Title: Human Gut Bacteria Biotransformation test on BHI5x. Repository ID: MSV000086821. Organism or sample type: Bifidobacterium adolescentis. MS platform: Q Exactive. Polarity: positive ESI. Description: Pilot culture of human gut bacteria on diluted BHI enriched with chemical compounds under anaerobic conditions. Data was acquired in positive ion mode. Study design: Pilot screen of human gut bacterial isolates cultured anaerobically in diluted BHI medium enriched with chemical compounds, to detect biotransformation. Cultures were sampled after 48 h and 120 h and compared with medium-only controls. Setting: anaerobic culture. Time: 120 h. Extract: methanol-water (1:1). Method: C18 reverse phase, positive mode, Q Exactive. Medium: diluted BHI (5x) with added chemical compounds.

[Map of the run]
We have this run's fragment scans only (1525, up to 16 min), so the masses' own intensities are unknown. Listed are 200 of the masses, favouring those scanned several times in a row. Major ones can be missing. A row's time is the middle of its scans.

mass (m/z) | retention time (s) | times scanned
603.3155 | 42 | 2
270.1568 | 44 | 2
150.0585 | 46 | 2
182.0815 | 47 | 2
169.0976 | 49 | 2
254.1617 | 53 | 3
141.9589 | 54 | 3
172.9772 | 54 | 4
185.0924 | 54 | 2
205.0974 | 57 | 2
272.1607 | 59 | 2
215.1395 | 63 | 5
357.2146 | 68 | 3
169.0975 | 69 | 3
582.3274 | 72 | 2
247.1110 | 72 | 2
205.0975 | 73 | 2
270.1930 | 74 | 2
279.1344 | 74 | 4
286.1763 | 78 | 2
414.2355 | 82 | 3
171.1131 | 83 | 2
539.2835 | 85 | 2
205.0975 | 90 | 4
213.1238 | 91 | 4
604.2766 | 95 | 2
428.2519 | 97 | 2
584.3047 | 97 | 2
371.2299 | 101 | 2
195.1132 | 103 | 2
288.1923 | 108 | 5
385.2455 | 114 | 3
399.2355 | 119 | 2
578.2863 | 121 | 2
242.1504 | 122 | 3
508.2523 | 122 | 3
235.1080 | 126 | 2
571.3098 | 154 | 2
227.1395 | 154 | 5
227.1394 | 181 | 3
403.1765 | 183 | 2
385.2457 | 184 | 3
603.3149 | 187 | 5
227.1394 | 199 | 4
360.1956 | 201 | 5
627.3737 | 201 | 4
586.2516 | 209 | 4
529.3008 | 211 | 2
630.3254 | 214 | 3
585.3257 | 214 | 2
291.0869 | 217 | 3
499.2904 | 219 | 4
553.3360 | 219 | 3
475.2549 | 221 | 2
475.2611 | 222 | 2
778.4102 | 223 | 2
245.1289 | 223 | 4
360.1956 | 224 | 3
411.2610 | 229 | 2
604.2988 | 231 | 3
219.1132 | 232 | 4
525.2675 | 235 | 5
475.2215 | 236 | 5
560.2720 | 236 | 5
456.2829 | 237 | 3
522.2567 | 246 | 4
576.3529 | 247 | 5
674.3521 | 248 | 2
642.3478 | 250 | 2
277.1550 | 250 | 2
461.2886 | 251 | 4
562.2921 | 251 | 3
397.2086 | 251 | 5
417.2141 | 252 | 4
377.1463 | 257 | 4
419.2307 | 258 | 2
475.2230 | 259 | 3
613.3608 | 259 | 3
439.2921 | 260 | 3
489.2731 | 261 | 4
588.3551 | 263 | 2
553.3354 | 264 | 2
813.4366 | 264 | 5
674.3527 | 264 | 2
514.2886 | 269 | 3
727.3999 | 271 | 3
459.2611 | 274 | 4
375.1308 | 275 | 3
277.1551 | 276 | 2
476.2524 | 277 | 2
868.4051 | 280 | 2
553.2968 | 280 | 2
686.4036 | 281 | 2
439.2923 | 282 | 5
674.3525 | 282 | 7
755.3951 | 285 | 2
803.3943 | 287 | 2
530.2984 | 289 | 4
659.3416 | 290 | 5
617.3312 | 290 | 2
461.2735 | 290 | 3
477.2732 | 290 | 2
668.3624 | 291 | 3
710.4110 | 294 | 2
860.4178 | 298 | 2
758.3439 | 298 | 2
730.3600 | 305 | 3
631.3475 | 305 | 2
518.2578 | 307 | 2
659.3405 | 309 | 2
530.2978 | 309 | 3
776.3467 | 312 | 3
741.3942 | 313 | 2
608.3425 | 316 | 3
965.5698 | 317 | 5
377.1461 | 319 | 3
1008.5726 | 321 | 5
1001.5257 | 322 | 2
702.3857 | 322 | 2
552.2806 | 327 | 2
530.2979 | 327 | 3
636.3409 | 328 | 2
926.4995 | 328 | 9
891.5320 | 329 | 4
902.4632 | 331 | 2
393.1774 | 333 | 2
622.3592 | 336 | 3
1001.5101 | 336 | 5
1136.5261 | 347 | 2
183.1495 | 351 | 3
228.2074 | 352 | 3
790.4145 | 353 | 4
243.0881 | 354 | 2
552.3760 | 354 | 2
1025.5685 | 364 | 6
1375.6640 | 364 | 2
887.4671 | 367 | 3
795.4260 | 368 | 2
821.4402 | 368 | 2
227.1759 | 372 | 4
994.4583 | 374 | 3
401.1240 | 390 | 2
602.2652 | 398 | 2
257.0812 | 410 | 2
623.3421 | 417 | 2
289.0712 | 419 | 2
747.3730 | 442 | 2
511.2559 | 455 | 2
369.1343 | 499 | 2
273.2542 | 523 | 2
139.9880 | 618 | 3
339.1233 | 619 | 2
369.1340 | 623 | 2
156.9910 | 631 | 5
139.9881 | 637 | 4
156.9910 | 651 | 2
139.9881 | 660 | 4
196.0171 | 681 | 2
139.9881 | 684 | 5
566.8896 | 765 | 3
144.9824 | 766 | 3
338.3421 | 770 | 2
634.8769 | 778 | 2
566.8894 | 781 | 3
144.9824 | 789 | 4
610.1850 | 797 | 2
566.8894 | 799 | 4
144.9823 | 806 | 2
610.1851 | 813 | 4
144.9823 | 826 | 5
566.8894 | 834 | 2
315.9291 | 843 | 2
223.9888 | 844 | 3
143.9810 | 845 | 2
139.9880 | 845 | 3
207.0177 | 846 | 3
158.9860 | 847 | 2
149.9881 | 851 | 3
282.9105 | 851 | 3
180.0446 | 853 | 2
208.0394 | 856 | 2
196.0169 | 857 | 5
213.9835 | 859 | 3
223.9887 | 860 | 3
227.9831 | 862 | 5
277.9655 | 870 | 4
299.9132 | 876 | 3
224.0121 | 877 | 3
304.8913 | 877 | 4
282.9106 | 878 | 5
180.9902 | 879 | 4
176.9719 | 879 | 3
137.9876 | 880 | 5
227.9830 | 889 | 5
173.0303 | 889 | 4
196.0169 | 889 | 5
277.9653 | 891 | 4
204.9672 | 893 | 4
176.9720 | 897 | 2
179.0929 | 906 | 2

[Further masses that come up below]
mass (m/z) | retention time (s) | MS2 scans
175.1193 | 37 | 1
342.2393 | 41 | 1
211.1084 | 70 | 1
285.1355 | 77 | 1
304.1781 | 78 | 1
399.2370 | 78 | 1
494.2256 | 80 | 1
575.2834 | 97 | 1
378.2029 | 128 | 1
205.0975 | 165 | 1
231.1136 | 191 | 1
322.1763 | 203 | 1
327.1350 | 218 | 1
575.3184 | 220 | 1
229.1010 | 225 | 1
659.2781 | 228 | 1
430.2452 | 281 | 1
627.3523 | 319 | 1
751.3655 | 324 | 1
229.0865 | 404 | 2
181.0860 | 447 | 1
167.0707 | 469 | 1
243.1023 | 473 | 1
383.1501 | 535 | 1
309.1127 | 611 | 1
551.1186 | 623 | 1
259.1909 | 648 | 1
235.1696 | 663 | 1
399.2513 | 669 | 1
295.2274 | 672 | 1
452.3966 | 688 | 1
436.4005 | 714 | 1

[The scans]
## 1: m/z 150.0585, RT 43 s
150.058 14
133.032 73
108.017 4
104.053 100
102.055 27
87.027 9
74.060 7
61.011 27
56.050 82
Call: C5H11NO2S, seen as [M+H]+. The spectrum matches Methionine, C(N)(CCSC)C(=O)O (MSI level 2).
Annotated peaks: 56.050 = C3H6N+ (C2H6O2S lost) | 61.011 = C2H5S+ (C3H7NO2 lost) | 74.060 = C3H8NO+ (C2H4OS lost) | 87.027 = C4H7S+ (CH5NO2 lost) | 102.055 = C4H8NO2+ (CH4S lost) | 104.053 = C4H10NS+ (CH2O2 lost) | 133.032 = C5H9O2S+ (NH3 lost) | 150.058 = C5H12NO2S+ (precursor)

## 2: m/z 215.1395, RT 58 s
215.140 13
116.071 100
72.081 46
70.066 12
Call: [M+H]+, C10H18N2O3, CC(C)C(N)C(=O)N1CCCC1C(=O)O, Valylproline [level 2].
Annotated peaks: 70.066 = C4H8N+ pyrrolinium (proline/pyrrolidine immonium) | 72.081 = C4H10N+ valine immonium | 116.071 = C5H10NO2+ (*N1CCCC1C(=O)O) | 215.140 = C10H19N2O3+ (precursor)

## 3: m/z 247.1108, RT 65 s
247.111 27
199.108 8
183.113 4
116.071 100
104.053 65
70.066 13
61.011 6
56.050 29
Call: [M+H]+ of C10H18N2O3S; probably Methionylproline, CSCCC(N)C(=O)N1CCCC1C(=O)O or a near isomer. Likely class: Carboxylic acids and derivatives.
Annotated peaks: 56.050 = C3H6N+ | 61.011 = C2H5S+ | 70.066 = C4H8N+ | 104.053 = C4H10NS+ | 116.071 = C5H10NO2+ | 183.113 = C9H15N2O2+ (CH4OS lost) | 199.108 = C9H15N2O3+ (CH4S lost) | 247.111 = C10H19N2O3S+ (precursor)

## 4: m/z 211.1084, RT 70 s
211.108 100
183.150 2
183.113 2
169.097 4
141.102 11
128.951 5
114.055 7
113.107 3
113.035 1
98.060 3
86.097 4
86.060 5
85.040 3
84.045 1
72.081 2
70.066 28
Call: [M+H]+ of C10H14N2O3; a weak lead is Cyclic-Pro-hyp, O=C1C2CC(O)CN2C(=O)C2CCCN12 or something close to it. Likely class: Carboxylic acids and derivatives.
Annotated peaks: 70.066 = C4H8N+ | 72.081 = C4H10N+ | 84.045 = C4H6NO+ | 85.040 = C3H5N2O+ | 86.060 = C4H8NO+ | 86.097 = C5H12N+ | 98.060 = C5H8NO+ | 113.035 = C4H5N2O2+ (C6H10O lost) | 113.107 = C6H13N2+ (C4H2O3 lost) | 114.055 = C5H8NO2+ (C5H7NO lost) | 141.102 = C7H13N2O+ (C3H2O2 lost) | 169.097 = C8H13N2O2+ (C2H2O lost) | 183.113 = C9H15N2O2+ (CO lost) | 211.108 = C10H15N2O3+ (precursor)

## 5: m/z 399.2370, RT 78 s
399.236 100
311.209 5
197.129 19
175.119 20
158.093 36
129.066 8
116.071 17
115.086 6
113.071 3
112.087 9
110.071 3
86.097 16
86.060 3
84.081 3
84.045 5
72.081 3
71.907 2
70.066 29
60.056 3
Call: Level 2: Pyroglutamylisoleucylarginine | C17H30N6O5 | [M+H]+ | CCC(C)C(NC(=O)C1CCC(=O)N1)C(=O)NC(CCCN=C(N)N)C(=O)O A positional isomer or stereoisomer could give the same spectrum.
Annotated peaks: 70.066 = C4H8N+ | 72.081 = C4H10N+ | 84.045 = C4H6NO+ | 84.081 = C5H10N+ | 86.097 = C5H12N+ | 110.071 = C5H8N3+ | 112.087 = C5H10N3+ | 113.071 = C5H9N2O+ | 115.086 = C5H11N2O+ | 116.071 = C5H10NO2+ | 129.066 = C5H9N2O2+ | 158.093 = C6H12N3O2+ | 175.119 = C6H15N4O2+ | 197.129 = C10H17N2O2+ | 311.209 = C15H27N4O3+ (C2H4N2O2 lost) | 399.236 = C17H31N6O5+ (precursor)

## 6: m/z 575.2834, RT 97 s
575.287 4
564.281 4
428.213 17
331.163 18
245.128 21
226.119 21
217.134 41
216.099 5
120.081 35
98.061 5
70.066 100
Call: [M+H]+ of C27H38N6O8; a weak lead is NC(=O)CCC(NC(=O)C1CCCN1C(=O)C1CCCN1C(=O)C(N)Cc1ccccc1)C(=O)NC(CO)C(=O)O or something close to it. Likely class: Polypeptides.
Ranked candidates for C27H38N6O8 [M+H]+: 43% NC(=O)CCC(NC(=O)C1CCCN1C(=O)C1CCCN1C(=O)C(N)Cc1ccccc1)C(=O)NC(CO)C(=O)O | 57% something else
Annotated peaks: 70.066 = C4H8N+ | 98.061 = C5H8NO+ | 120.081 = C8H10N+ | 216.099 = C8H14N3O4+ | 217.134 = C13H17N2O+ | 226.119 = C10H16N3O3+ | 245.128 = C14H17N2O2+ | 331.163 = C13H23N4O6+ | 428.213 = C18H30N5O7+ | 575.287 = C27H39N6O8+ (precursor)

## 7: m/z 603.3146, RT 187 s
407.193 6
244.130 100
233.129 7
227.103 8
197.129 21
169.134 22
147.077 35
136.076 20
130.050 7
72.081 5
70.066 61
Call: [M+H]+ of C29H42N6O8; probably CC(C)C(N)C(=O)N1CCCC1C(=O)NC(Cc1ccc(O)cc1)C(=O)N1CCCC1C(=O)NC(CCC(N)=O)C(=O)O or a near isomer. Likely class: Polypeptides.
Annotated peaks: 70.066 = C4H8N+ | 72.081 = C4H10N+ | 130.050 = C5H8NO3+ | 136.076 = C8H10NO+ | 147.077 = C5H11N2O3+ | 169.134 = C9H17N2O+ | 197.129 = C10H17N2O2+ | 227.103 = C10H15N2O4+ | 233.129 = C13H17N2O2+ | 244.130 = C10H18N3O4+ | 407.193 = C19H27N4O6+

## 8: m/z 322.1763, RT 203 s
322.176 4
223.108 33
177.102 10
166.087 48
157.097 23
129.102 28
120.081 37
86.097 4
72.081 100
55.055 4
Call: [M+H]+ of C16H23N3O4; a weak lead is Val-Gly-Phe, CC(C)C(N)C(=O)NCC(=O)NC(Cc1ccccc1)C(=O)O or something close to it. Likely class: Polypeptides.
Annotated peaks: 55.055 = C4H7+ | 72.081 = C4H10N+ | 86.097 = C5H12N+ | 120.081 = C8H10N+ | 129.102 = C6H13N2O+ | 157.097 = C7H13N2O2+ | 166.087 = C9H12NO2+ | 177.102 = C10H13N2O+ | 223.108 = C11H15N2O3+ (C5H9NO lost) | 322.176 = C16H24N3O4+ (precursor)

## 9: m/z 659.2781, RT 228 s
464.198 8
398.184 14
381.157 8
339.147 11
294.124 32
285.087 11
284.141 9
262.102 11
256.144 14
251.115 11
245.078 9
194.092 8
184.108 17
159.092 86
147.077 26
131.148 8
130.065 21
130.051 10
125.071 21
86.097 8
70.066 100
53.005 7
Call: [M+H]+ of C29H38N8O10; probably NC(=O)CCC(NC(=O)C(CC(=O)O)NC(=O)C(Cc1c[nH]c2ccccc12)NC(=O)C1CCCN1C(=O)C(N)CC(N)=O)C(=O)O or a near isomer. Likely class: Polypeptides.
Annotated peaks: 70.066 = C4H8N+ | 86.097 = C5H12N+ | 125.071 = C6H9N2O+ | 130.051 = C5H8NO3+ | 130.065 = C9H8N+ | 147.077 = C5H11N2O3+ | 159.092 = C10H11N2+ | 184.108 = C8H14N3O2+ | 194.092 = C9H12N3O2+ | 251.115 = C11H15N4O3+ | 256.144 = C15H18N3O+ | 262.102 = C7H14N6O5+• | 285.087 = C15H13N2O4+ | 294.124 = C17H16N3O2+ | 339.147 = C18H19N4O3+ | 381.157 = C20H21N4O4+ | 398.184 = C22H26N2O5+•

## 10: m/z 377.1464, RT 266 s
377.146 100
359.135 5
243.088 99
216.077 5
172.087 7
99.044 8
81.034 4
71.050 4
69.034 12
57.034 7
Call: Riboflavin, C17H20N4O6, [M+H]+, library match (level 2). SMILES OC(CO)C(O)C(O)Cn1c2nc(=O)nc(O)c-2nc2cc(C)c(C)cc21. (Organoheterocyclic compounds / Pteridines and derivatives).
Annotated peaks: 57.034 = C3H5O+ | 69.034 = C4H5O+ | 71.050 = C4H7O+ | 81.034 = C5H5O+ | 99.044 = C5H7O2+ | 172.087 = C10H10N3+ | 216.077 = C11H10N3O2+ | 243.088 = C12H11N4O2+ (*n1c2nc(=O)nc(O)c-2nc2cc(C)c(C)cc21) | 359.135 = C17H19N4O5+ (H2O lost) | 377.146 = C17H21N4O6+ (precursor)

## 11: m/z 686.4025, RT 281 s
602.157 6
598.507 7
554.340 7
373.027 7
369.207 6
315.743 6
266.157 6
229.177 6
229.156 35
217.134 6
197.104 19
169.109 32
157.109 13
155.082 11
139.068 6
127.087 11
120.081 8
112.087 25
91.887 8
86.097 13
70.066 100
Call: [M+H]+ of C33H51N9O7; a weak lead is CCC(C)C(NC(=O)C1CCCN1C(=O)C(Cc1ccccc1)NC(=O)C1CCCN1C(=O)CNC(=O)C(N)CCCNC(=N)N)C(=O)O or something close to it.
Annotated peaks: 70.066 = C4H8N+ | 86.097 = C5H12N+ | 112.087 = C5H10N3+ | 120.081 = C8H10N+ | 127.087 = C6H11N2O+ | 155.082 = C7H11N2O2+ | 157.109 = C6H13N4O+ | 169.109 = C7H13N4O+ | 197.104 = C8H13N4O2+ | 217.134 = C13H17N2O+ | 229.177 = C9H21N6O+ | 266.157 = C7H20N7O4+

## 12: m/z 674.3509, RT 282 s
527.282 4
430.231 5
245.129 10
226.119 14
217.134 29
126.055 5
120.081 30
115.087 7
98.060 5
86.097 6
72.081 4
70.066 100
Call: [M+H]+ of C32H47N7O9; a weak lead is CC(C)C(NC(=O)C(CO)NC(=O)C(CCC(N)=O)NC(=O)C1CCCN1C(=O)C1CCCN1C(=O)C(N)Cc1ccccc1)C(=O)O or something close to it. Likely class: Polypeptides.
Annotated peaks: 70.066 = C4H8N+ | 72.081 = C4H10N+ | 86.097 = C5H12N+ | 98.060 = C5H8NO+ | 115.087 = C5H11N2O+ | 120.081 = C8H10N+ | 126.055 = C6H8NO2+ | 217.134 = C13H17N2O+ | 226.119 = C10H16N3O3+ | 245.129 = C14H17N2O2+ | 430.231 = C18H32N5O7+ | 527.282 = C23H39N6O8+

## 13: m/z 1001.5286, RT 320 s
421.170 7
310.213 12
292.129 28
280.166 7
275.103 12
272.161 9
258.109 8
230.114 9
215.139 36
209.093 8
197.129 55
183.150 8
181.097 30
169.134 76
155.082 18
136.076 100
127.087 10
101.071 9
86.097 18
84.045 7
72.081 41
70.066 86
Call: [M+H]+ of C47H72N10O14; probably CC(C)CC(NC(=O)C(NC(=O)C1CCCN1C(=O)C(CCC(=O)O)NC(=O)C(CCC(N)=O)NC(=O)C(N)Cc1ccc(O)cc1)C(C)C)C(=O)NCC(=O)N1CCCC1C(=O)NC(C(=O)O)C(C)C or a near isomer. Likely class: Carboxylic acids and derivatives.
Annotated peaks: 70.066 = C4H8N+ | 72.081 = C4H10N+ | 84.045 = C4H6NO+ | 86.097 = C5H12N+ | 101.071 = C4H9N2O+ | 127.087 = C6H11N2O+ | 136.076 = C8H10NO+ | 155.082 = C7H11N2O2+ | 169.134 = C9H17N2O+ | 181.097 = C9H13N2O2+ | 183.150 = C10H19N2O+ | 197.129 = C10H17N2O2+ | 209.093 = C10H13N2O3+ | 215.139 = C10H19N2O3+ | 258.109 = C10H16N3O5+ | 272.161 = C12H22N3O4+ | 280.166 = C14H22N3O3+ | 292.129 = C14H18N3O4+ | 310.213 = C16H28N3O3+

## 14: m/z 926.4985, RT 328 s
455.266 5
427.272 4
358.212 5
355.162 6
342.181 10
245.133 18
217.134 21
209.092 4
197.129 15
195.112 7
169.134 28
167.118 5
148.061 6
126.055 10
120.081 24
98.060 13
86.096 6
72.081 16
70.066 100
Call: [M+H]+ of C45H67N9O12; a weak lead is CCC(C)C(NC(=O)C(Cc1ccccc1)NC(=O)C1CCCN1C(=O)C1CCCN1C(=O)C(N)C(C)C)C(=O)NC(CCC(N)=O)C(=O)N1CCCC1C(=O)NC(CCC(=O)O)C(=O)O or something close to it.
Ranked candidates for C45H67N9O12 [M+H]+: 15% CCC(C)C(NC(=O)C(Cc1ccccc1)NC(=O)C1CCCN1C(=O)C1CCCN1C(=O)C(N)C(C)C)C(=O)NC(CCC(N)=O)C(=O)N1CCCC1C(=O)NC(CCC(=O)O)C(=O)O | 4% CC(C)CC(NC(=O)C(Cc1ccccc1)NC(=O)C1CCCN1C(=O)C1CCCN1C(=O)C(N)C(C)C)C(=O)NC(CCC(N)=O)C(=O)N1CCCC1C(=O)NC(CCC(=O)O)C(=O)O (in silico) | 81% something else
Annotated peaks: 70.066 = C4H8N+ | 72.081 = C4H10N+ | 86.096 = C5H12N+ | 98.060 = C5H8NO+ | 120.081 = C8H10N+ | 126.055 = C6H8NO2+ | 167.118 = C9H15N2O+ | 169.134 = C9H17N2O+ | 195.112 = C10H15N2O2+ | 197.129 = C10H17N2O2+ | 209.092 = C10H13N2O3+ | 217.134 = C13H17N2O+ | 342.181 = C19H24N3O3+ | 358.212 = C20H28N3O3+

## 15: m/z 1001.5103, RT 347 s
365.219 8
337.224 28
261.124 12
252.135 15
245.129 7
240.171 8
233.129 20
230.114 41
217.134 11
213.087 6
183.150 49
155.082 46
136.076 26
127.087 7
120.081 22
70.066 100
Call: [M+H]+ of C50H68N10O12; a weak lead is CCC(C)C(NC(=O)C1CCCN1C(=O)CNC(=O)C1CCCN1C(=O)C(Cc1ccccc1)NC(=O)C1CCCN1C(=O)C(N)Cc1ccc(O)cc1)C(=O)N1CCCC1C(=O)NC(CC(N)=O)C(=O)O or something close to it.
Ranked candidates for C50H68N10O12 [M+H]+: 41% CCC(C)C(NC(=O)C1CCCN1C(=O)CNC(=O)C1CCCN1C(=O)C(Cc1ccccc1)NC(=O)C1CCCN1C(=O)C(N)Cc1ccc(O)cc1)C(=O)N1CCCC1C(=O)NC(CC(N)=O)C(=O)O | 59% something else
Annotated peaks: 70.066 = C4H8N+ | 120.081 = C8H10N+ | 127.087 = C6H11N2O+ | 136.076 = C8H10NO+ | 155.082 = C7H11N2O2+ | 183.150 = C10H19N2O+ | 213.087 = C9H13N2O4+ | 217.134 = C13H17N2O+ | 230.114 = C9H16N3O4+ | 233.129 = C13H17N2O2+ | 240.171 = C12H22N3O2+ | 245.129 = C14H17N2O2+ | 252.135 = C12H18N3O3+ | 261.124 = C14H17N2O3+ | 337.224 = C17H29N4O3+ | 365.219 = C18H29N4O4+

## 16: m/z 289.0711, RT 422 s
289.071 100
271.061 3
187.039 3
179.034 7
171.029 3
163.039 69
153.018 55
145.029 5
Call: [M+H]+ of C15H12O6; probably Eriodictyol, O=C1CC(c2ccc(O)c(O)c2)Oc2cc(O)cc(O)c21 or a near isomer. Likely class: Linear 1,3-diarylpropanoids.
Ranked candidates for C15H12O6 [M+H]+: 47% Eriodictyol, O=C1CC(c2ccc(O)c(O)c2)Oc2cc(O)cc(O)c21 | 22% 2',3,4,4',6'-pentahydroxychalcone, O=C(C=Cc1ccc(O)c(O)c1)c1c(O)cc(O)cc1O | 31% something else
Annotated peaks: 145.029 = C9H5O2+ | 153.018 = C7H5O4+ | 163.039 = C9H7O3+ | 171.029 = C7H7O5+ | 179.034 = C9H7O4+ | 187.039 = C11H7O3+ | 271.061 = C15H11O5+ (H2O lost) | 289.071 = C15H13O6+ (precursor)

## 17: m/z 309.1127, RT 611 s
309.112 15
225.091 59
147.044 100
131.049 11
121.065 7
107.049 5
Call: Putatively Bisdemethoxycurcumin (C19H16O4, [M+H]+): O=C(C=Cc1ccc(O)cc1)CC(=O)C=Cc1ccc(O)cc1 The isomer 5-hydroxy-1,7-bis(4-hydroxyphenyl)hepta-1,4,6-trien-3-one (O=C(C=Cc1ccc(O)cc1)C=C(O)C=Cc1ccc(O)cc1) fits about as well.
Annotated peaks: 107.049 = C7H7O+ | 121.065 = C8H9O+ | 131.049 = C9H7O+ | 147.044 = C9H7O2+ | 225.091 = C15H13O2+ (C4H4O2 lost) | 309.112 = C19H17O4+ (precursor)

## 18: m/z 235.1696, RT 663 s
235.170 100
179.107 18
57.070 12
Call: [M+H]+ of C15H22O2, probably 3,5-Ditert-butyl-4-hydroxybenzaldehyde, CC(C)(C)c1cc(C=O)cc(C(C)(C)C)c1O.
Ranked candidates for C15H22O2 [M+H]+: 88% 3,5-Ditert-butyl-4-hydroxybenzaldehyde, CC(C)(C)c1cc(C=O)cc(C(C)(C)C)c1O | 6% 3,5-Di-tert-butylsalicylaldehyde, CC(C)(C)c1cc(C=O)c(O)c(C(C)(C)C)c1 | 6% something else
Annotated peaks: 57.070 = C4H9+ (*C(C)(C)C) | 179.107 = C11H15O2+ (*c1cc(C=O)cc(C(C)(C)C)c1O) | 235.170 = C15H23O2+ (precursor)

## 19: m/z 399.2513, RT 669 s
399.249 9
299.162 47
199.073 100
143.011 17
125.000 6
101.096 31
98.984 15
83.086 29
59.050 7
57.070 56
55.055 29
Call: [M+H]+ of C18H39O7P: Tri(butoxyethyl)phosphate, CCCCOCCOP(=O)(OCCOCCCC)OCCOCCCC. Likely class: Organic phosphoric acids and derivatives.
Ranked candidates for C18H39O7P [M+H]+: 97% Tri(butoxyethyl)phosphate, CCCCOCCOP(=O)(OCCOCCCC)OCCOCCCC | 3% something else
Annotated peaks: 55.055 = C4H7+ | 57.070 = C4H9+ (*CCCC) | 59.050 = C3H7O+ | 83.086 = C6H11+ | 98.984 = H4O4P+ | 101.096 = C6H13O+ (*CCOCCCC) | 125.000 = C2H6O4P+ | 143.011 = C2H8O5P+ | 199.073 = C6H16O5P+ | 299.162 = C12H28O6P+ (*OP(=O)(OCCOCCCC)OCCOCCCC) | 399.249 = C18H40O7P+ (precursor)

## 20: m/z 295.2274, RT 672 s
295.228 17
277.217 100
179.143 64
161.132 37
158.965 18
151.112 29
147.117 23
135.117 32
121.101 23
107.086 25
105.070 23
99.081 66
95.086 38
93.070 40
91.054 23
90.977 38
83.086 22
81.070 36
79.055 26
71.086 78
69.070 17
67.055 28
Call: C18H30O3, seen as [M+H]+: FA 18:3;O. Class: fatty acid.
Annotated peaks: 67.055 = C5H7+ | 69.070 = C5H9+ | 71.086 = C5H11+ | 79.055 = C6H7+ | 81.070 = C6H9+ | 83.086 = C6H11+ | 91.054 = C7H7+ | 93.070 = C7H9+ | 95.086 = C7H11+ | 99.081 = C6H11O+ | 105.070 = C8H9+ | 107.086 = C8H11+ | 121.101 = C9H13+ | 135.117 = C10H15+ | 147.117 = C11H15+ | 151.112 = C10H15O+ | 161.132 = C12H17+ | 179.143 = C12H19O+ | 277.217 = C18H29O2+ (H2O lost) | 295.228 = C18H31O3+ (precursor)

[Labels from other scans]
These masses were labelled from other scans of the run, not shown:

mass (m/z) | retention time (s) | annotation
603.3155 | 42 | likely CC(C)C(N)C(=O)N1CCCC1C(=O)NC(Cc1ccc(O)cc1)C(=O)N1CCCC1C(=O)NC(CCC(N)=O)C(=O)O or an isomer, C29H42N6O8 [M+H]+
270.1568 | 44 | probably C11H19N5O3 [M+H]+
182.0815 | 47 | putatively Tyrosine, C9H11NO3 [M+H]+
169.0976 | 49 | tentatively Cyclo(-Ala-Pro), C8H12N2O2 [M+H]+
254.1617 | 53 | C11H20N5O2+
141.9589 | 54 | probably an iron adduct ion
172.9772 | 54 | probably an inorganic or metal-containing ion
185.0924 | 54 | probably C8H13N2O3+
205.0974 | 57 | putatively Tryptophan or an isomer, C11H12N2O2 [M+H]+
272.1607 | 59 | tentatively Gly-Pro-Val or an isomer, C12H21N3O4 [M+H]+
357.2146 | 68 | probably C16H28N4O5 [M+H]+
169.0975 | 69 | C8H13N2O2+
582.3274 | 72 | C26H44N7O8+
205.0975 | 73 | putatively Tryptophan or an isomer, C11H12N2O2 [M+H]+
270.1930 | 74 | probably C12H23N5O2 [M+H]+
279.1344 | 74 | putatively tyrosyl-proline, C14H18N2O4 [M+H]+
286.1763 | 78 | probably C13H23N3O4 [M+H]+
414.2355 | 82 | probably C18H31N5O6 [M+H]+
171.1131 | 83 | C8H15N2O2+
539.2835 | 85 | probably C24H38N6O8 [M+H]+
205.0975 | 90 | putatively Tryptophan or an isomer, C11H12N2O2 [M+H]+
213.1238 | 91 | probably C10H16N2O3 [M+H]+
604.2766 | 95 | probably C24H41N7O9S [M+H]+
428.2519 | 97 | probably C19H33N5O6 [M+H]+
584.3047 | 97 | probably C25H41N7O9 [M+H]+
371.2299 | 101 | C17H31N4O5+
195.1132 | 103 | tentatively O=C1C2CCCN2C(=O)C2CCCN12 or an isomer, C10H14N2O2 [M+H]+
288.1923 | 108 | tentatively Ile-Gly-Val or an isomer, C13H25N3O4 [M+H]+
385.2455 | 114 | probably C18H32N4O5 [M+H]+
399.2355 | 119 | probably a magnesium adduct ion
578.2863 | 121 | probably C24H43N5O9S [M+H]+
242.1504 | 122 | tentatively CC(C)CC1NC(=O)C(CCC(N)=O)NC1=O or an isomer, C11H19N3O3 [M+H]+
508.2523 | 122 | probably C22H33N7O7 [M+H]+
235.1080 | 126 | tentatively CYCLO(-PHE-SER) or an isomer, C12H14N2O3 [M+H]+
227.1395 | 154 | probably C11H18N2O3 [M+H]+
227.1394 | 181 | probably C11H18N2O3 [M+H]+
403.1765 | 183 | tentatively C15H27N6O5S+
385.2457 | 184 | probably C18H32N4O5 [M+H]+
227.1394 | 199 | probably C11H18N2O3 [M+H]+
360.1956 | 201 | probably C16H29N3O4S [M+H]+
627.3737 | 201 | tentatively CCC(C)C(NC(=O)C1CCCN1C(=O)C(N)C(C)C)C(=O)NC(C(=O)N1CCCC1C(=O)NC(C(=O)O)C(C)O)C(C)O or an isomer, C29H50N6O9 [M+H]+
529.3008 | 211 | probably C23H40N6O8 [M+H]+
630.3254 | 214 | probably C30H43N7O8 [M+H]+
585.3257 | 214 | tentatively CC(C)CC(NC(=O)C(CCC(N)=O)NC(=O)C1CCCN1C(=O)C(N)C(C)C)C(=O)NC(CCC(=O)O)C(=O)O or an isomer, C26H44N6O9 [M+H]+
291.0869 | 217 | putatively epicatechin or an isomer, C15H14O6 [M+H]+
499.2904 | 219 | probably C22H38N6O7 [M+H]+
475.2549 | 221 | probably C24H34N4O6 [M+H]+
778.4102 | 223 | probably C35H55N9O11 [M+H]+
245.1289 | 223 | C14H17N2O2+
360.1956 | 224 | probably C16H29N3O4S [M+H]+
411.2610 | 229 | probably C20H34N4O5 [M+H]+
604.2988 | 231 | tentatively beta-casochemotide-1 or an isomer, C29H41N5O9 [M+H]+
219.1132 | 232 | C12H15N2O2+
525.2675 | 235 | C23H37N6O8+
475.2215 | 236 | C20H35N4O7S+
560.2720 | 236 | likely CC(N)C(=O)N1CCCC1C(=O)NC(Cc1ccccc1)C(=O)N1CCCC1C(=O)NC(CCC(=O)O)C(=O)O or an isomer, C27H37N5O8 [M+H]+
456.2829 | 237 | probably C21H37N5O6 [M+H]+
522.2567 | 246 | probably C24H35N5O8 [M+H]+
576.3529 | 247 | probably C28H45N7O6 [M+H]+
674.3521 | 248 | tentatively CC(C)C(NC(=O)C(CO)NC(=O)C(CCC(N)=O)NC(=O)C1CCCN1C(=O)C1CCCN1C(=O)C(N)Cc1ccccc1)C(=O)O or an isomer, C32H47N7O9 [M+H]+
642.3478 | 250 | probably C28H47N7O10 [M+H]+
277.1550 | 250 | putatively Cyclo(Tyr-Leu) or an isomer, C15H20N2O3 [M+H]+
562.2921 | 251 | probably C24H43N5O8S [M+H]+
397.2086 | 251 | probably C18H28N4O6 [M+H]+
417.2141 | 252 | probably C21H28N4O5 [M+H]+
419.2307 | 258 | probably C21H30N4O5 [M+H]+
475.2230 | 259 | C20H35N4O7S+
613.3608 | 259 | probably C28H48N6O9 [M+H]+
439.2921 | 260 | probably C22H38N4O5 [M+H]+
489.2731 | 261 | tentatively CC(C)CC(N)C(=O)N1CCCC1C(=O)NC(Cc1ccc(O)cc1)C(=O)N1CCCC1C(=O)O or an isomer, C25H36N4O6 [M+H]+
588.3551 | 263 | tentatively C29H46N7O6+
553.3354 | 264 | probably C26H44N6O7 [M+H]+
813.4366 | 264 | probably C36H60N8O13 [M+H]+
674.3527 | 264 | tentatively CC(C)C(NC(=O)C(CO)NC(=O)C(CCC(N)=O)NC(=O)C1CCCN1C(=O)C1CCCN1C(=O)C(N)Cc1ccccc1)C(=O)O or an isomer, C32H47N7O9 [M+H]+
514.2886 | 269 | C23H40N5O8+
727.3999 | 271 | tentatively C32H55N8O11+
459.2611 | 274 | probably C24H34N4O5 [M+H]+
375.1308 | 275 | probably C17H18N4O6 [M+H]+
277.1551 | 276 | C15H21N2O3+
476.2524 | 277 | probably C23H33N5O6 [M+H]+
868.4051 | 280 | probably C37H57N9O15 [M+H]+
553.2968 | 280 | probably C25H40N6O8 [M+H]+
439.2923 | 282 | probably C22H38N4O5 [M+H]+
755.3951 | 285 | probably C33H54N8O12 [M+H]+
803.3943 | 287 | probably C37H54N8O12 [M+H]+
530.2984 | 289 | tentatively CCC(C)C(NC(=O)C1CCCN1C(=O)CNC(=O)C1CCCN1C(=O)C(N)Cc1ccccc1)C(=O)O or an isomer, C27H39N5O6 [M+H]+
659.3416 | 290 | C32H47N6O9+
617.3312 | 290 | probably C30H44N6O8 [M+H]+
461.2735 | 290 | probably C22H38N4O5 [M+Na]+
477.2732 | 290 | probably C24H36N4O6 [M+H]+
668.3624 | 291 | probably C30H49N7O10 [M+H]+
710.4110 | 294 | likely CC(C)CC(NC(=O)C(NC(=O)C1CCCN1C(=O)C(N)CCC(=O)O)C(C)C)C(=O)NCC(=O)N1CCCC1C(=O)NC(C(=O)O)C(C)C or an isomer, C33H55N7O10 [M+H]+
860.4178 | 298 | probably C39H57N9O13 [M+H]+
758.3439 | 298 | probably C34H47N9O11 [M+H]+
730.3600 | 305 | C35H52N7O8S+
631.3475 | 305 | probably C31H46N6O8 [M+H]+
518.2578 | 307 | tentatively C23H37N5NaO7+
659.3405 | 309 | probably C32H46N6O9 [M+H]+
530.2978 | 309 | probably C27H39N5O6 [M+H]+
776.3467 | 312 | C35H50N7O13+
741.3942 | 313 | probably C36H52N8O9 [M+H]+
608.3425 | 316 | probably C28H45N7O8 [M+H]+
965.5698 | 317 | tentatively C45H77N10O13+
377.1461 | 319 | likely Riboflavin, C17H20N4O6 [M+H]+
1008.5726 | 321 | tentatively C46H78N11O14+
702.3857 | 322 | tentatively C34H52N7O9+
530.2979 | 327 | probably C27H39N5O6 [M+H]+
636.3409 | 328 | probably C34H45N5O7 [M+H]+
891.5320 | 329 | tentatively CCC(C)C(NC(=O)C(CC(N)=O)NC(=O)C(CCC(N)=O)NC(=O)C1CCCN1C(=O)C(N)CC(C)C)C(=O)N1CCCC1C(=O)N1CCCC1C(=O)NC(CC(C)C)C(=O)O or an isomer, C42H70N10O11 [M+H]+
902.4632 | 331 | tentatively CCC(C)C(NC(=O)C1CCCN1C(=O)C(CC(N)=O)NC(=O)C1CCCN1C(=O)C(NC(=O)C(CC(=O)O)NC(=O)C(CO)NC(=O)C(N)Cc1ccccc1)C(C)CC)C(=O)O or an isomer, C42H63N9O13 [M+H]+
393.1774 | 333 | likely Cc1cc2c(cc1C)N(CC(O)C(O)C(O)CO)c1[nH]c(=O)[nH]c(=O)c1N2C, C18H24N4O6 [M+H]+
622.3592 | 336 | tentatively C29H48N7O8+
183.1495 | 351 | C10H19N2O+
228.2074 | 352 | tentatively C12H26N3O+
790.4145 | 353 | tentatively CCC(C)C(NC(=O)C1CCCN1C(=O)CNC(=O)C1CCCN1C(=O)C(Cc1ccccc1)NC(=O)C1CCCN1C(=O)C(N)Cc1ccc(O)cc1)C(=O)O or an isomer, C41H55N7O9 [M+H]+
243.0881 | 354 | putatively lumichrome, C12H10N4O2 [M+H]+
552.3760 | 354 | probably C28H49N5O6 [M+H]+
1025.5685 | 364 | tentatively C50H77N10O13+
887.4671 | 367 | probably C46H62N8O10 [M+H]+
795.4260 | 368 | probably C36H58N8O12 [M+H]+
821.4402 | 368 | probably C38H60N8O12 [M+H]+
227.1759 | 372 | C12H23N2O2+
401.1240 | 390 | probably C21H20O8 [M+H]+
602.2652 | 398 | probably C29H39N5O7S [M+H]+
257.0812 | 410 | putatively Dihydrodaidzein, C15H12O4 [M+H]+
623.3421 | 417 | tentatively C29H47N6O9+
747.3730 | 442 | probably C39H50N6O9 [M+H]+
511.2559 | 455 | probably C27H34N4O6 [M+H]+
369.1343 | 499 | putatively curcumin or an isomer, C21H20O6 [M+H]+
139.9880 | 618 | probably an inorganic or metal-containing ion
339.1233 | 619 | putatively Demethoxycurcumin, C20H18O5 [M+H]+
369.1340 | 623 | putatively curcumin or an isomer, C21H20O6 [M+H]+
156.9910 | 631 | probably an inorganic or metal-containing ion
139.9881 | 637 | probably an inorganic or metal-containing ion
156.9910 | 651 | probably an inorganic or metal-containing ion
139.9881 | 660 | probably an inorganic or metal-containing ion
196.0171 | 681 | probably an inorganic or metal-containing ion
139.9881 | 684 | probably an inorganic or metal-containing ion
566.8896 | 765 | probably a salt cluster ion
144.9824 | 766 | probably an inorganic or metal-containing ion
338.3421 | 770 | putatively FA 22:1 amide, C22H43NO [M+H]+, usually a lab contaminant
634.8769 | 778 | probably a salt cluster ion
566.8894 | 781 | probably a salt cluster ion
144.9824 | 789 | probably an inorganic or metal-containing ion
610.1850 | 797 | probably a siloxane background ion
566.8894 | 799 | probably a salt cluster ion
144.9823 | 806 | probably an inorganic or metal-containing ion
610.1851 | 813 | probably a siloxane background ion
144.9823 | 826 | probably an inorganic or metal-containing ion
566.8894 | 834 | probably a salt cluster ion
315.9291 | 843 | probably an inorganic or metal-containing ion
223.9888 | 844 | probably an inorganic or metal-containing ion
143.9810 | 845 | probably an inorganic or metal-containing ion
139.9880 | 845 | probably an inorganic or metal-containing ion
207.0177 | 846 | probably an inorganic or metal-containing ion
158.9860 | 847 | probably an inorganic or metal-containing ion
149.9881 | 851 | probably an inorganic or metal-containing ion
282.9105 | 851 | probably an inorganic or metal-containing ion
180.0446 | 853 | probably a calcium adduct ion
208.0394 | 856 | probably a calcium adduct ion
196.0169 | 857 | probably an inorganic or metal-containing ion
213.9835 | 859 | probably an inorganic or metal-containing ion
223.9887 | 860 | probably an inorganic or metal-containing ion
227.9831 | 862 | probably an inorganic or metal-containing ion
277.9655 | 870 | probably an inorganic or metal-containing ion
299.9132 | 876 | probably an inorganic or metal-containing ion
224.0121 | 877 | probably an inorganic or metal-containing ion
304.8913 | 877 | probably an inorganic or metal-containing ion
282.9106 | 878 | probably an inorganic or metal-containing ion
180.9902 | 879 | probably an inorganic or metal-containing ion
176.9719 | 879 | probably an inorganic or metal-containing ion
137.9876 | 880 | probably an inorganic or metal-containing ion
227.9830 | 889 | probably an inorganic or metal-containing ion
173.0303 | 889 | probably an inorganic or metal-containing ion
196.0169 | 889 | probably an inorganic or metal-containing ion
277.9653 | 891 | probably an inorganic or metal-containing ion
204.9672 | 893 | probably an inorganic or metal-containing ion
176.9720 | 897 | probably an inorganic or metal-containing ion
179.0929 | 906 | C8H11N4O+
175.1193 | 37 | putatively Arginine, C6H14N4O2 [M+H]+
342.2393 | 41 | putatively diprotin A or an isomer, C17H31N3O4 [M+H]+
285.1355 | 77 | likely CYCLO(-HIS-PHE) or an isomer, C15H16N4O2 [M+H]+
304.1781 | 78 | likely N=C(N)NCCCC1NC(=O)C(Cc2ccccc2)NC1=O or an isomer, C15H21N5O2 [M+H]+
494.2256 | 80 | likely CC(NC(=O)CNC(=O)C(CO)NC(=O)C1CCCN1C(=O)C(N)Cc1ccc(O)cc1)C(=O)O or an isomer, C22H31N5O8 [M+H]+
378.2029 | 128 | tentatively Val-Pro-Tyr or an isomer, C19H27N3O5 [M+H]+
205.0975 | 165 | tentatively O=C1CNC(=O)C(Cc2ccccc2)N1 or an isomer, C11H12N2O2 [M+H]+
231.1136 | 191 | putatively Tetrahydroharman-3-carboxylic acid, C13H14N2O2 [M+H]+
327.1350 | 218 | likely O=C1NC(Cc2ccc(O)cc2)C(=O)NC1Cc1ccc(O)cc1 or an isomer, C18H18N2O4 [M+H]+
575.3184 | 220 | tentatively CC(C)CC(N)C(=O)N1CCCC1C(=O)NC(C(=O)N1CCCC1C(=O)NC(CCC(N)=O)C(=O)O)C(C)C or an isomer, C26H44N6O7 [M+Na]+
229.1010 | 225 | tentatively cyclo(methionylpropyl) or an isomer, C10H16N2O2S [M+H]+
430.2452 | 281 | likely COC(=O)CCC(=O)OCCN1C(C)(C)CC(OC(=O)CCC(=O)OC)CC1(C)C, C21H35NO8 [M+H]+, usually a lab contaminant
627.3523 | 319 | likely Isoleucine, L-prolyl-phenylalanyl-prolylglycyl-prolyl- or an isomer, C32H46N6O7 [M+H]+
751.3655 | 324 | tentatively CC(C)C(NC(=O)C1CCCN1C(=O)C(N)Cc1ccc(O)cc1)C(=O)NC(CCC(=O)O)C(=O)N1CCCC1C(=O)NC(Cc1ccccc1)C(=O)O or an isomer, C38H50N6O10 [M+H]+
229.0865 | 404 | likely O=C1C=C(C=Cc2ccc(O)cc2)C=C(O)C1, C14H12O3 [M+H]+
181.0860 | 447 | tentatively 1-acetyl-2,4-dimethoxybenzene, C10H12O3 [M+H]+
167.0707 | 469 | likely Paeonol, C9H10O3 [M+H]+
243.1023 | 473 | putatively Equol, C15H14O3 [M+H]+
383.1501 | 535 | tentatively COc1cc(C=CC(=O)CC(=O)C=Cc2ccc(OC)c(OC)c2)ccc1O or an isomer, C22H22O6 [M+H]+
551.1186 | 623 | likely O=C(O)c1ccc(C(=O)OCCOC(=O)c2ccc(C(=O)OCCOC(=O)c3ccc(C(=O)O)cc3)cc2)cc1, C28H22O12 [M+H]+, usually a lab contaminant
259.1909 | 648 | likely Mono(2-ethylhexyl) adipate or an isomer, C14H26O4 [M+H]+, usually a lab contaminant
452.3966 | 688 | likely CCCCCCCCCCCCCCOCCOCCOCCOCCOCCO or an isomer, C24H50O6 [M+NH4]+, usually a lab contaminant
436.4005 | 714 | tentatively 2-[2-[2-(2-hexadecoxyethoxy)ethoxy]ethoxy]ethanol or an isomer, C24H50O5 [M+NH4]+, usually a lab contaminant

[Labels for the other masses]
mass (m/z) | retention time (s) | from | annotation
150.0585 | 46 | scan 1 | putatively Methionine, C5H11NO2S [M+H]+
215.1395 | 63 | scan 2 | putatively Valylproline, C10H18N2O3 [M+H]+
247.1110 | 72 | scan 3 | likely Methionylproline or an isomer, C10H18N2O3S [M+H]+
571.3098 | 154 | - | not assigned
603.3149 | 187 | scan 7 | likely CC(C)C(N)C(=O)N1CCCC1C(=O)NC(Cc1ccc(O)cc1)C(=O)N1CCCC1C(=O)NC(CCC(N)=O)C(=O)O or an isomer, C29H42N6O8 [M+H]+
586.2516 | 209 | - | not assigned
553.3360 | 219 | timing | probably [M+H]+ of the molecule that gives 575.3184 (C26H44N6O7)
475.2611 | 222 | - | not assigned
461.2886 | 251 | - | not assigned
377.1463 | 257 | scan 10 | putatively Riboflavin, C17H20N4O6 [M+H]+
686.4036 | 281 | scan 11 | tentatively CCC(C)C(NC(=O)C1CCCN1C(=O)C(Cc1ccccc1)NC(=O)C1CCCN1C(=O)CNC(=O)C(N)CCCNC(=N)N)C(=O)O or an isomer, C33H51N9O7 [M+H]+
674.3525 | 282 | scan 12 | tentatively CC(C)C(NC(=O)C(CO)NC(=O)C(CCC(N)=O)NC(=O)C1CCCN1C(=O)C1CCCN1C(=O)C(N)Cc1ccccc1)C(=O)O or an isomer, C32H47N7O9 [M+H]+
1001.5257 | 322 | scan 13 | likely CC(C)CC(NC(=O)C(NC(=O)C1CCCN1C(=O)C(CCC(=O)O)NC(=O)C(CCC(N)=O)NC(=O)C(N)Cc1ccc(O)cc1)C(C)C)C(=O)NCC(=O)N1CCCC1C(=O)NC(C(=O)O)C(C)C or an isomer, C47H72N10O14 [M+H]+
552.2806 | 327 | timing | probably [M+Na]+ of the molecule that gives 530.2979 (C27H39N5O6)
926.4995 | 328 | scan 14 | tentatively CCC(C)C(NC(=O)C(Cc1ccccc1)NC(=O)C1CCCN1C(=O)C1CCCN1C(=O)C(N)C(C)C)C(=O)NC(CCC(N)=O)C(=O)N1CCCC1C(=O)NC(CCC(=O)O)C(=O)O or an isomer, C45H67N9O12 [M+H]+
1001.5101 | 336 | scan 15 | tentatively CCC(C)C(NC(=O)C1CCCN1C(=O)CNC(=O)C1CCCN1C(=O)C(Cc1ccccc1)NC(=O)C1CCCN1C(=O)C(N)Cc1ccc(O)cc1)C(=O)N1CCCC1C(=O)NC(CC(N)=O)C(=O)O or an isomer, C50H68N10O12 [M+H]+
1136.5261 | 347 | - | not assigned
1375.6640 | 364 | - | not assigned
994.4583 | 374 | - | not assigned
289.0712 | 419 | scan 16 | likely Eriodictyol or an isomer, C15H12O6 [M+H]+
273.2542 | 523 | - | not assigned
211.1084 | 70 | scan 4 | tentatively Cyclic-Pro-hyp or an isomer, C10H14N2O3 [M+H]+
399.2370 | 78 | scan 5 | putatively Pyroglutamylisoleucylarginine or an isomer, C17H30N6O5 [M+H]+
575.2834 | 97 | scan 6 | tentatively NC(=O)CCC(NC(=O)C1CCCN1C(=O)C1CCCN1C(=O)C(N)Cc1ccccc1)C(=O)NC(CO)C(=O)O or an isomer, C27H38N6O8 [M+H]+
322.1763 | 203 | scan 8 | tentatively Val-Gly-Phe or an isomer, C16H23N3O4 [M+H]+
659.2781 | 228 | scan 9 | likely NC(=O)CCC(NC(=O)C(CC(=O)O)NC(=O)C(Cc1c[nH]c2ccccc12)NC(=O)C1CCCN1C(=O)C(N)CC(N)=O)C(=O)O or an isomer, C29H38N8O10 [M+H]+
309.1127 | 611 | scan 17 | putatively Bisdemethoxycurcumin or an isomer, C19H16O4 [M+H]+
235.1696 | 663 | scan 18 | likely 3,5-Ditert-butyl-4-hydroxybenzaldehyde, C15H22O2 [M+H]+, usually a lab contaminant
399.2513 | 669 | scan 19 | Tri(butoxyethyl)phosphate, C18H39O7P [M+H]+, usually a lab contaminant
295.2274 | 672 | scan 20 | putatively FA 18:3;O, C18H30O3 [M+H]+

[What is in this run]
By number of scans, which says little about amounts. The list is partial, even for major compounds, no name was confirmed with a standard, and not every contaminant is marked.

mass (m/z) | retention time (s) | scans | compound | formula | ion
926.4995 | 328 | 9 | tentatively CCC(C)C(NC(=O)C(Cc1ccccc1)NC(=O)C1CCCN1C(=O)C1CCCN1C(=O)C(N)C(C)C)C(=O)NC(CCC(N)=O)C(=O)N1CCCC1C(=O)NC(CCC(=O)O)C(=O)O or an isomer | C45H67N9O12 | [M+H]+
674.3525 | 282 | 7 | tentatively CC(C)C(NC(=O)C(CO)NC(=O)C(CCC(N)=O)NC(=O)C1CCCN1C(=O)C1CCCN1C(=O)C(N)Cc1ccccc1)C(=O)O or an isomer | C32H47N7O9 | [M+H]+
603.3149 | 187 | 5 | likely CC(C)C(N)C(=O)N1CCCC1C(=O)NC(Cc1ccc(O)cc1)C(=O)N1CCCC1C(=O)NC(CCC(N)=O)C(=O)O or an isomer | C29H42N6O8 | [M+H]+
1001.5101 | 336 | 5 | tentatively CCC(C)C(NC(=O)C1CCCN1C(=O)CNC(=O)C1CCCN1C(=O)C(Cc1ccccc1)NC(=O)C1CCCN1C(=O)C(N)Cc1ccc(O)cc1)C(=O)N1CCCC1C(=O)NC(CC(N)=O)C(=O)O or an isomer | C50H68N10O12 | [M+H]+
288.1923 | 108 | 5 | tentatively Ile-Gly-Val or an isomer | C13H25N3O4 | [M+H]+
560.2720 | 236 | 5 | likely CC(N)C(=O)N1CCCC1C(=O)NC(Cc1ccccc1)C(=O)N1CCCC1C(=O)NC(CCC(=O)O)C(=O)O or an isomer | C27H37N5O8 | [M+H]+
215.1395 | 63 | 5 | putatively Valylproline | C10H18N2O3 | [M+H]+
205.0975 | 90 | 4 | putatively Tryptophan or an isomer | C11H12N2O2 | [M+H]+
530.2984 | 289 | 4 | tentatively CCC(C)C(NC(=O)C1CCCN1C(=O)CNC(=O)C1CCCN1C(=O)C(N)Cc1ccccc1)C(=O)O or an isomer | C27H39N5O6 | [M+H]+
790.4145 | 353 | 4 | tentatively CCC(C)C(NC(=O)C1CCCN1C(=O)CNC(=O)C1CCCN1C(=O)C(Cc1ccccc1)NC(=O)C1CCCN1C(=O)C(N)Cc1ccc(O)cc1)C(=O)O or an isomer | C41H55N7O9 | [M+H]+
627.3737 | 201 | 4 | tentatively CCC(C)C(NC(=O)C1CCCN1C(=O)C(N)C(C)C)C(=O)NC(C(=O)N1CCCC1C(=O)NC(C(=O)O)C(C)O)C(C)O or an isomer | C29H50N6O9 | [M+H]+
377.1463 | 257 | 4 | putatively Riboflavin | C17H20N4O6 | [M+H]+
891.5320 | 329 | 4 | tentatively CCC(C)C(NC(=O)C(CC(N)=O)NC(=O)C(CCC(N)=O)NC(=O)C1CCCN1C(=O)C(N)CC(C)C)C(=O)N1CCCC1C(=O)N1CCCC1C(=O)NC(CC(C)C)C(=O)O or an isomer | C42H70N10O11 | [M+H]+
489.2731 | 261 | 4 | tentatively CC(C)CC(N)C(=O)N1CCCC1C(=O)NC(Cc1ccc(O)cc1)C(=O)N1CCCC1C(=O)O or an isomer | C25H36N4O6 | [M+H]+
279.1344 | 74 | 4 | putatively tyrosyl-proline | C14H18N2O4 | [M+H]+
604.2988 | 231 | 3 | tentatively beta-casochemotide-1 or an isomer | C29H41N5O9 | [M+H]+
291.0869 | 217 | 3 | putatively epicatechin or an isomer | C15H14O6 | [M+H]+
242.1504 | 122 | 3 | tentatively CC(C)CC1NC(=O)C(CCC(N)=O)NC1=O or an isomer | C11H19N3O3 | [M+H]+
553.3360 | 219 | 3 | tentatively CC(C)CC(N)C(=O)N1CCCC1C(=O)NC(C(=O)N1CCCC1C(=O)NC(CCC(N)=O)C(=O)O)C(C)C or an isomer | C26H44N6O7 | probably [M+H]+
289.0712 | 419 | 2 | likely Eriodictyol or an isomer | C15H12O6 | [M+H]+
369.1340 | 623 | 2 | putatively curcumin or an isomer | C21H20O6 | [M+H]+
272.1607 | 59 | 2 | tentatively Gly-Pro-Val or an isomer | C12H21N3O4 | [M+H]+
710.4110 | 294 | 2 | likely CC(C)CC(NC(=O)C(NC(=O)C1CCCN1C(=O)C(N)CCC(=O)O)C(C)C)C(=O)NCC(=O)N1CCCC1C(=O)NC(C(=O)O)C(C)C or an isomer | C33H55N7O10 | [M+H]+
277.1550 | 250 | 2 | putatively Cyclo(Tyr-Leu) or an isomer | C15H20N2O3 | [M+H]+
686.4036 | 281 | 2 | tentatively CCC(C)C(NC(=O)C1CCCN1C(=O)C(Cc1ccccc1)NC(=O)C1CCCN1C(=O)CNC(=O)C(N)CCCNC(=N)N)C(=O)O or an isomer | C33H51N9O7 | [M+H]+
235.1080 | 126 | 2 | tentatively CYCLO(-PHE-SER) or an isomer | C12H14N2O3 | [M+H]+
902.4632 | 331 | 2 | tentatively CCC(C)C(NC(=O)C1CCCN1C(=O)C(CC(N)=O)NC(=O)C1CCCN1C(=O)C(NC(=O)C(CC(=O)O)NC(=O)C(CO)NC(=O)C(N)Cc1ccccc1)C(C)CC)C(=O)O or an isomer | C42H63N9O13 | [M+H]+
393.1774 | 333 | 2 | likely Cc1cc2c(cc1C)N(CC(O)C(O)C(O)CO)c1[nH]c(=O)[nH]c(=O)c1N2C | C18H24N4O6 | [M+H]+
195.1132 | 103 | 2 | tentatively O=C1C2CCCN2C(=O)C2CCCN12 or an isomer | C10H14N2O2 | [M+H]+
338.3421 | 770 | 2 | putatively FA 22:1 amide, usually a lab contaminant | C22H43NO | [M+H]+
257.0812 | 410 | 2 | putatively Dihydrodaidzein | C15H12O4 | [M+H]+
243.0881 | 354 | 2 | putatively lumichrome | C12H10N4O2 | [M+H]+
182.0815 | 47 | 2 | putatively Tyrosine | C9H11NO3 | [M+H]+
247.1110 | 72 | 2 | likely Methionylproline or an isomer | C10H18N2O3S | [M+H]+
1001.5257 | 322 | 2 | likely CC(C)CC(NC(=O)C(NC(=O)C1CCCN1C(=O)C(CCC(=O)O)NC(=O)C(CCC(N)=O)NC(=O)C(N)Cc1ccc(O)cc1)C(C)C)C(=O)NCC(=O)N1CCCC1C(=O)NC(C(=O)O)C(C)C or an isomer | C47H72N10O14 | [M+H]+
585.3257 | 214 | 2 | tentatively CC(C)CC(NC(=O)C(CCC(N)=O)NC(=O)C1CCCN1C(=O)C(N)C(C)C)C(=O)NC(CCC(=O)O)C(=O)O or an isomer | C26H44N6O9 | [M+H]+
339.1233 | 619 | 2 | putatively Demethoxycurcumin | C20H18O5 | [M+H]+
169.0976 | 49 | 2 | tentatively Cyclo(-Ala-Pro) | C8H12N2O2 | [M+H]+
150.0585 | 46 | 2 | putatively Methionine | C5H11NO2S | [M+H]+
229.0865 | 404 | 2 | likely O=C1C=C(C=Cc2ccc(O)cc2)C=C(O)C1 | C14H12O3 | [M+H]+
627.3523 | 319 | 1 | likely Isoleucine, L-prolyl-phenylalanyl-prolylglycyl-prolyl- or an isomer | C32H46N6O7 | [M+H]+
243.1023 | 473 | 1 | putatively Equol | C15H14O3 | [M+H]+
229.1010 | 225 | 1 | tentatively cyclo(methionylpropyl) or an isomer | C10H16N2O2S | [M+H]+
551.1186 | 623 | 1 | likely O=C(O)c1ccc(C(=O)OCCOC(=O)c2ccc(C(=O)OCCOC(=O)c3ccc(C(=O)O)cc3)cc2)cc1, usually a lab contaminant | C28H22O12 | [M+H]+
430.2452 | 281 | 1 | likely COC(=O)CCC(=O)OCCN1C(C)(C)CC(OC(=O)CCC(=O)OC)CC1(C)C, usually a lab contaminant | C21H35NO8 | [M+H]+
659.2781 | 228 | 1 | likely NC(=O)CCC(NC(=O)C(CC(=O)O)NC(=O)C(Cc1c[nH]c2ccccc12)NC(=O)C1CCCN1C(=O)C(N)CC(N)=O)C(=O)O or an isomer | C29H38N8O10 | [M+H]+
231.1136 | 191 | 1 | putatively Tetrahydroharman-3-carboxylic acid | C13H14N2O2 | [M+H]+
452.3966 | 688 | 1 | likely CCCCCCCCCCCCCCOCCOCCOCCOCCOCCO or an isomer, usually a lab contaminant | C24H50O6 | [M+NH4]+
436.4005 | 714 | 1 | tentatively 2-[2-[2-(2-hexadecoxyethoxy)ethoxy]ethoxy]ethanol or an isomer, usually a lab contaminant | C24H50O5 | [M+NH4]+
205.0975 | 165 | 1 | tentatively O=C1CNC(=O)C(Cc2ccccc2)N1 or an isomer | C11H12N2O2 | [M+H]+
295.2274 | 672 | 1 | putatively FA 18:3;O | C18H30O3 | [M+H]+
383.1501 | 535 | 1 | tentatively COc1cc(C=CC(=O)CC(=O)C=Cc2ccc(OC)c(OC)c2)ccc1O or an isomer | C22H22O6 | [M+H]+
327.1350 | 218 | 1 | likely O=C1NC(Cc2ccc(O)cc2)C(=O)NC1Cc1ccc(O)cc1 or an isomer | C18H18N2O4 | [M+H]+
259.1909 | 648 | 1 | likely Mono(2-ethylhexyl) adipate or an isomer, usually a lab contaminant | C14H26O4 | [M+H]+
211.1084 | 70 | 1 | tentatively Cyclic-Pro-hyp or an isomer | C10H14N2O3 | [M+H]+
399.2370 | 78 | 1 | putatively Pyroglutamylisoleucylarginine or an isomer | C17H30N6O5 | [M+H]+
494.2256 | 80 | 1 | likely CC(NC(=O)CNC(=O)C(CO)NC(=O)C1CCCN1C(=O)C(N)Cc1ccc(O)cc1)C(=O)O or an isomer | C22H31N5O8 | [M+H]+
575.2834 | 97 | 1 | tentatively NC(=O)CCC(NC(=O)C1CCCN1C(=O)C1CCCN1C(=O)C(N)Cc1ccccc1)C(=O)NC(CO)C(=O)O or an isomer | C27H38N6O8 | [M+H]+
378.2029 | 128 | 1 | tentatively Val-Pro-Tyr or an isomer | C19H27N3O5 | [M+H]+
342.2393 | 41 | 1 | putatively diprotin A or an isomer | C17H31N3O4 | [M+H]+
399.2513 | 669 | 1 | Tri(butoxyethyl)phosphate, usually a lab contaminant | C18H39O7P | [M+H]+
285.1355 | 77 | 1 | likely CYCLO(-HIS-PHE) or an isomer | C15H16N4O2 | [M+H]+
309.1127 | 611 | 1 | putatively Bisdemethoxycurcumin or an isomer | C19H16O4 | [M+H]+
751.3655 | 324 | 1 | tentatively CC(C)C(NC(=O)C1CCCN1C(=O)C(N)Cc1ccc(O)cc1)C(=O)NC(CCC(=O)O)C(=O)N1CCCC1C(=O)NC(Cc1ccccc1)C(=O)O or an isomer | C38H50N6O10 | [M+H]+
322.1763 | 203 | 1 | tentatively Val-Gly-Phe or an isomer | C16H23N3O4 | [M+H]+
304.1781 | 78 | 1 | likely N=C(N)NCCCC1NC(=O)C(Cc2ccccc2)NC1=O or an isomer | C15H21N5O2 | [M+H]+
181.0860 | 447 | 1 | tentatively 1-acetyl-2,4-dimethoxybenzene | C10H12O3 | [M+H]+
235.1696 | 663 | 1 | likely 3,5-Ditert-butyl-4-hydroxybenzaldehyde, usually a lab contaminant | C15H22O2 | [M+H]+
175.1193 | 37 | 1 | putatively Arginine | C6H14N4O2 | [M+H]+
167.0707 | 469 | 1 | likely Paeonol | C9H10O3 | [M+H]+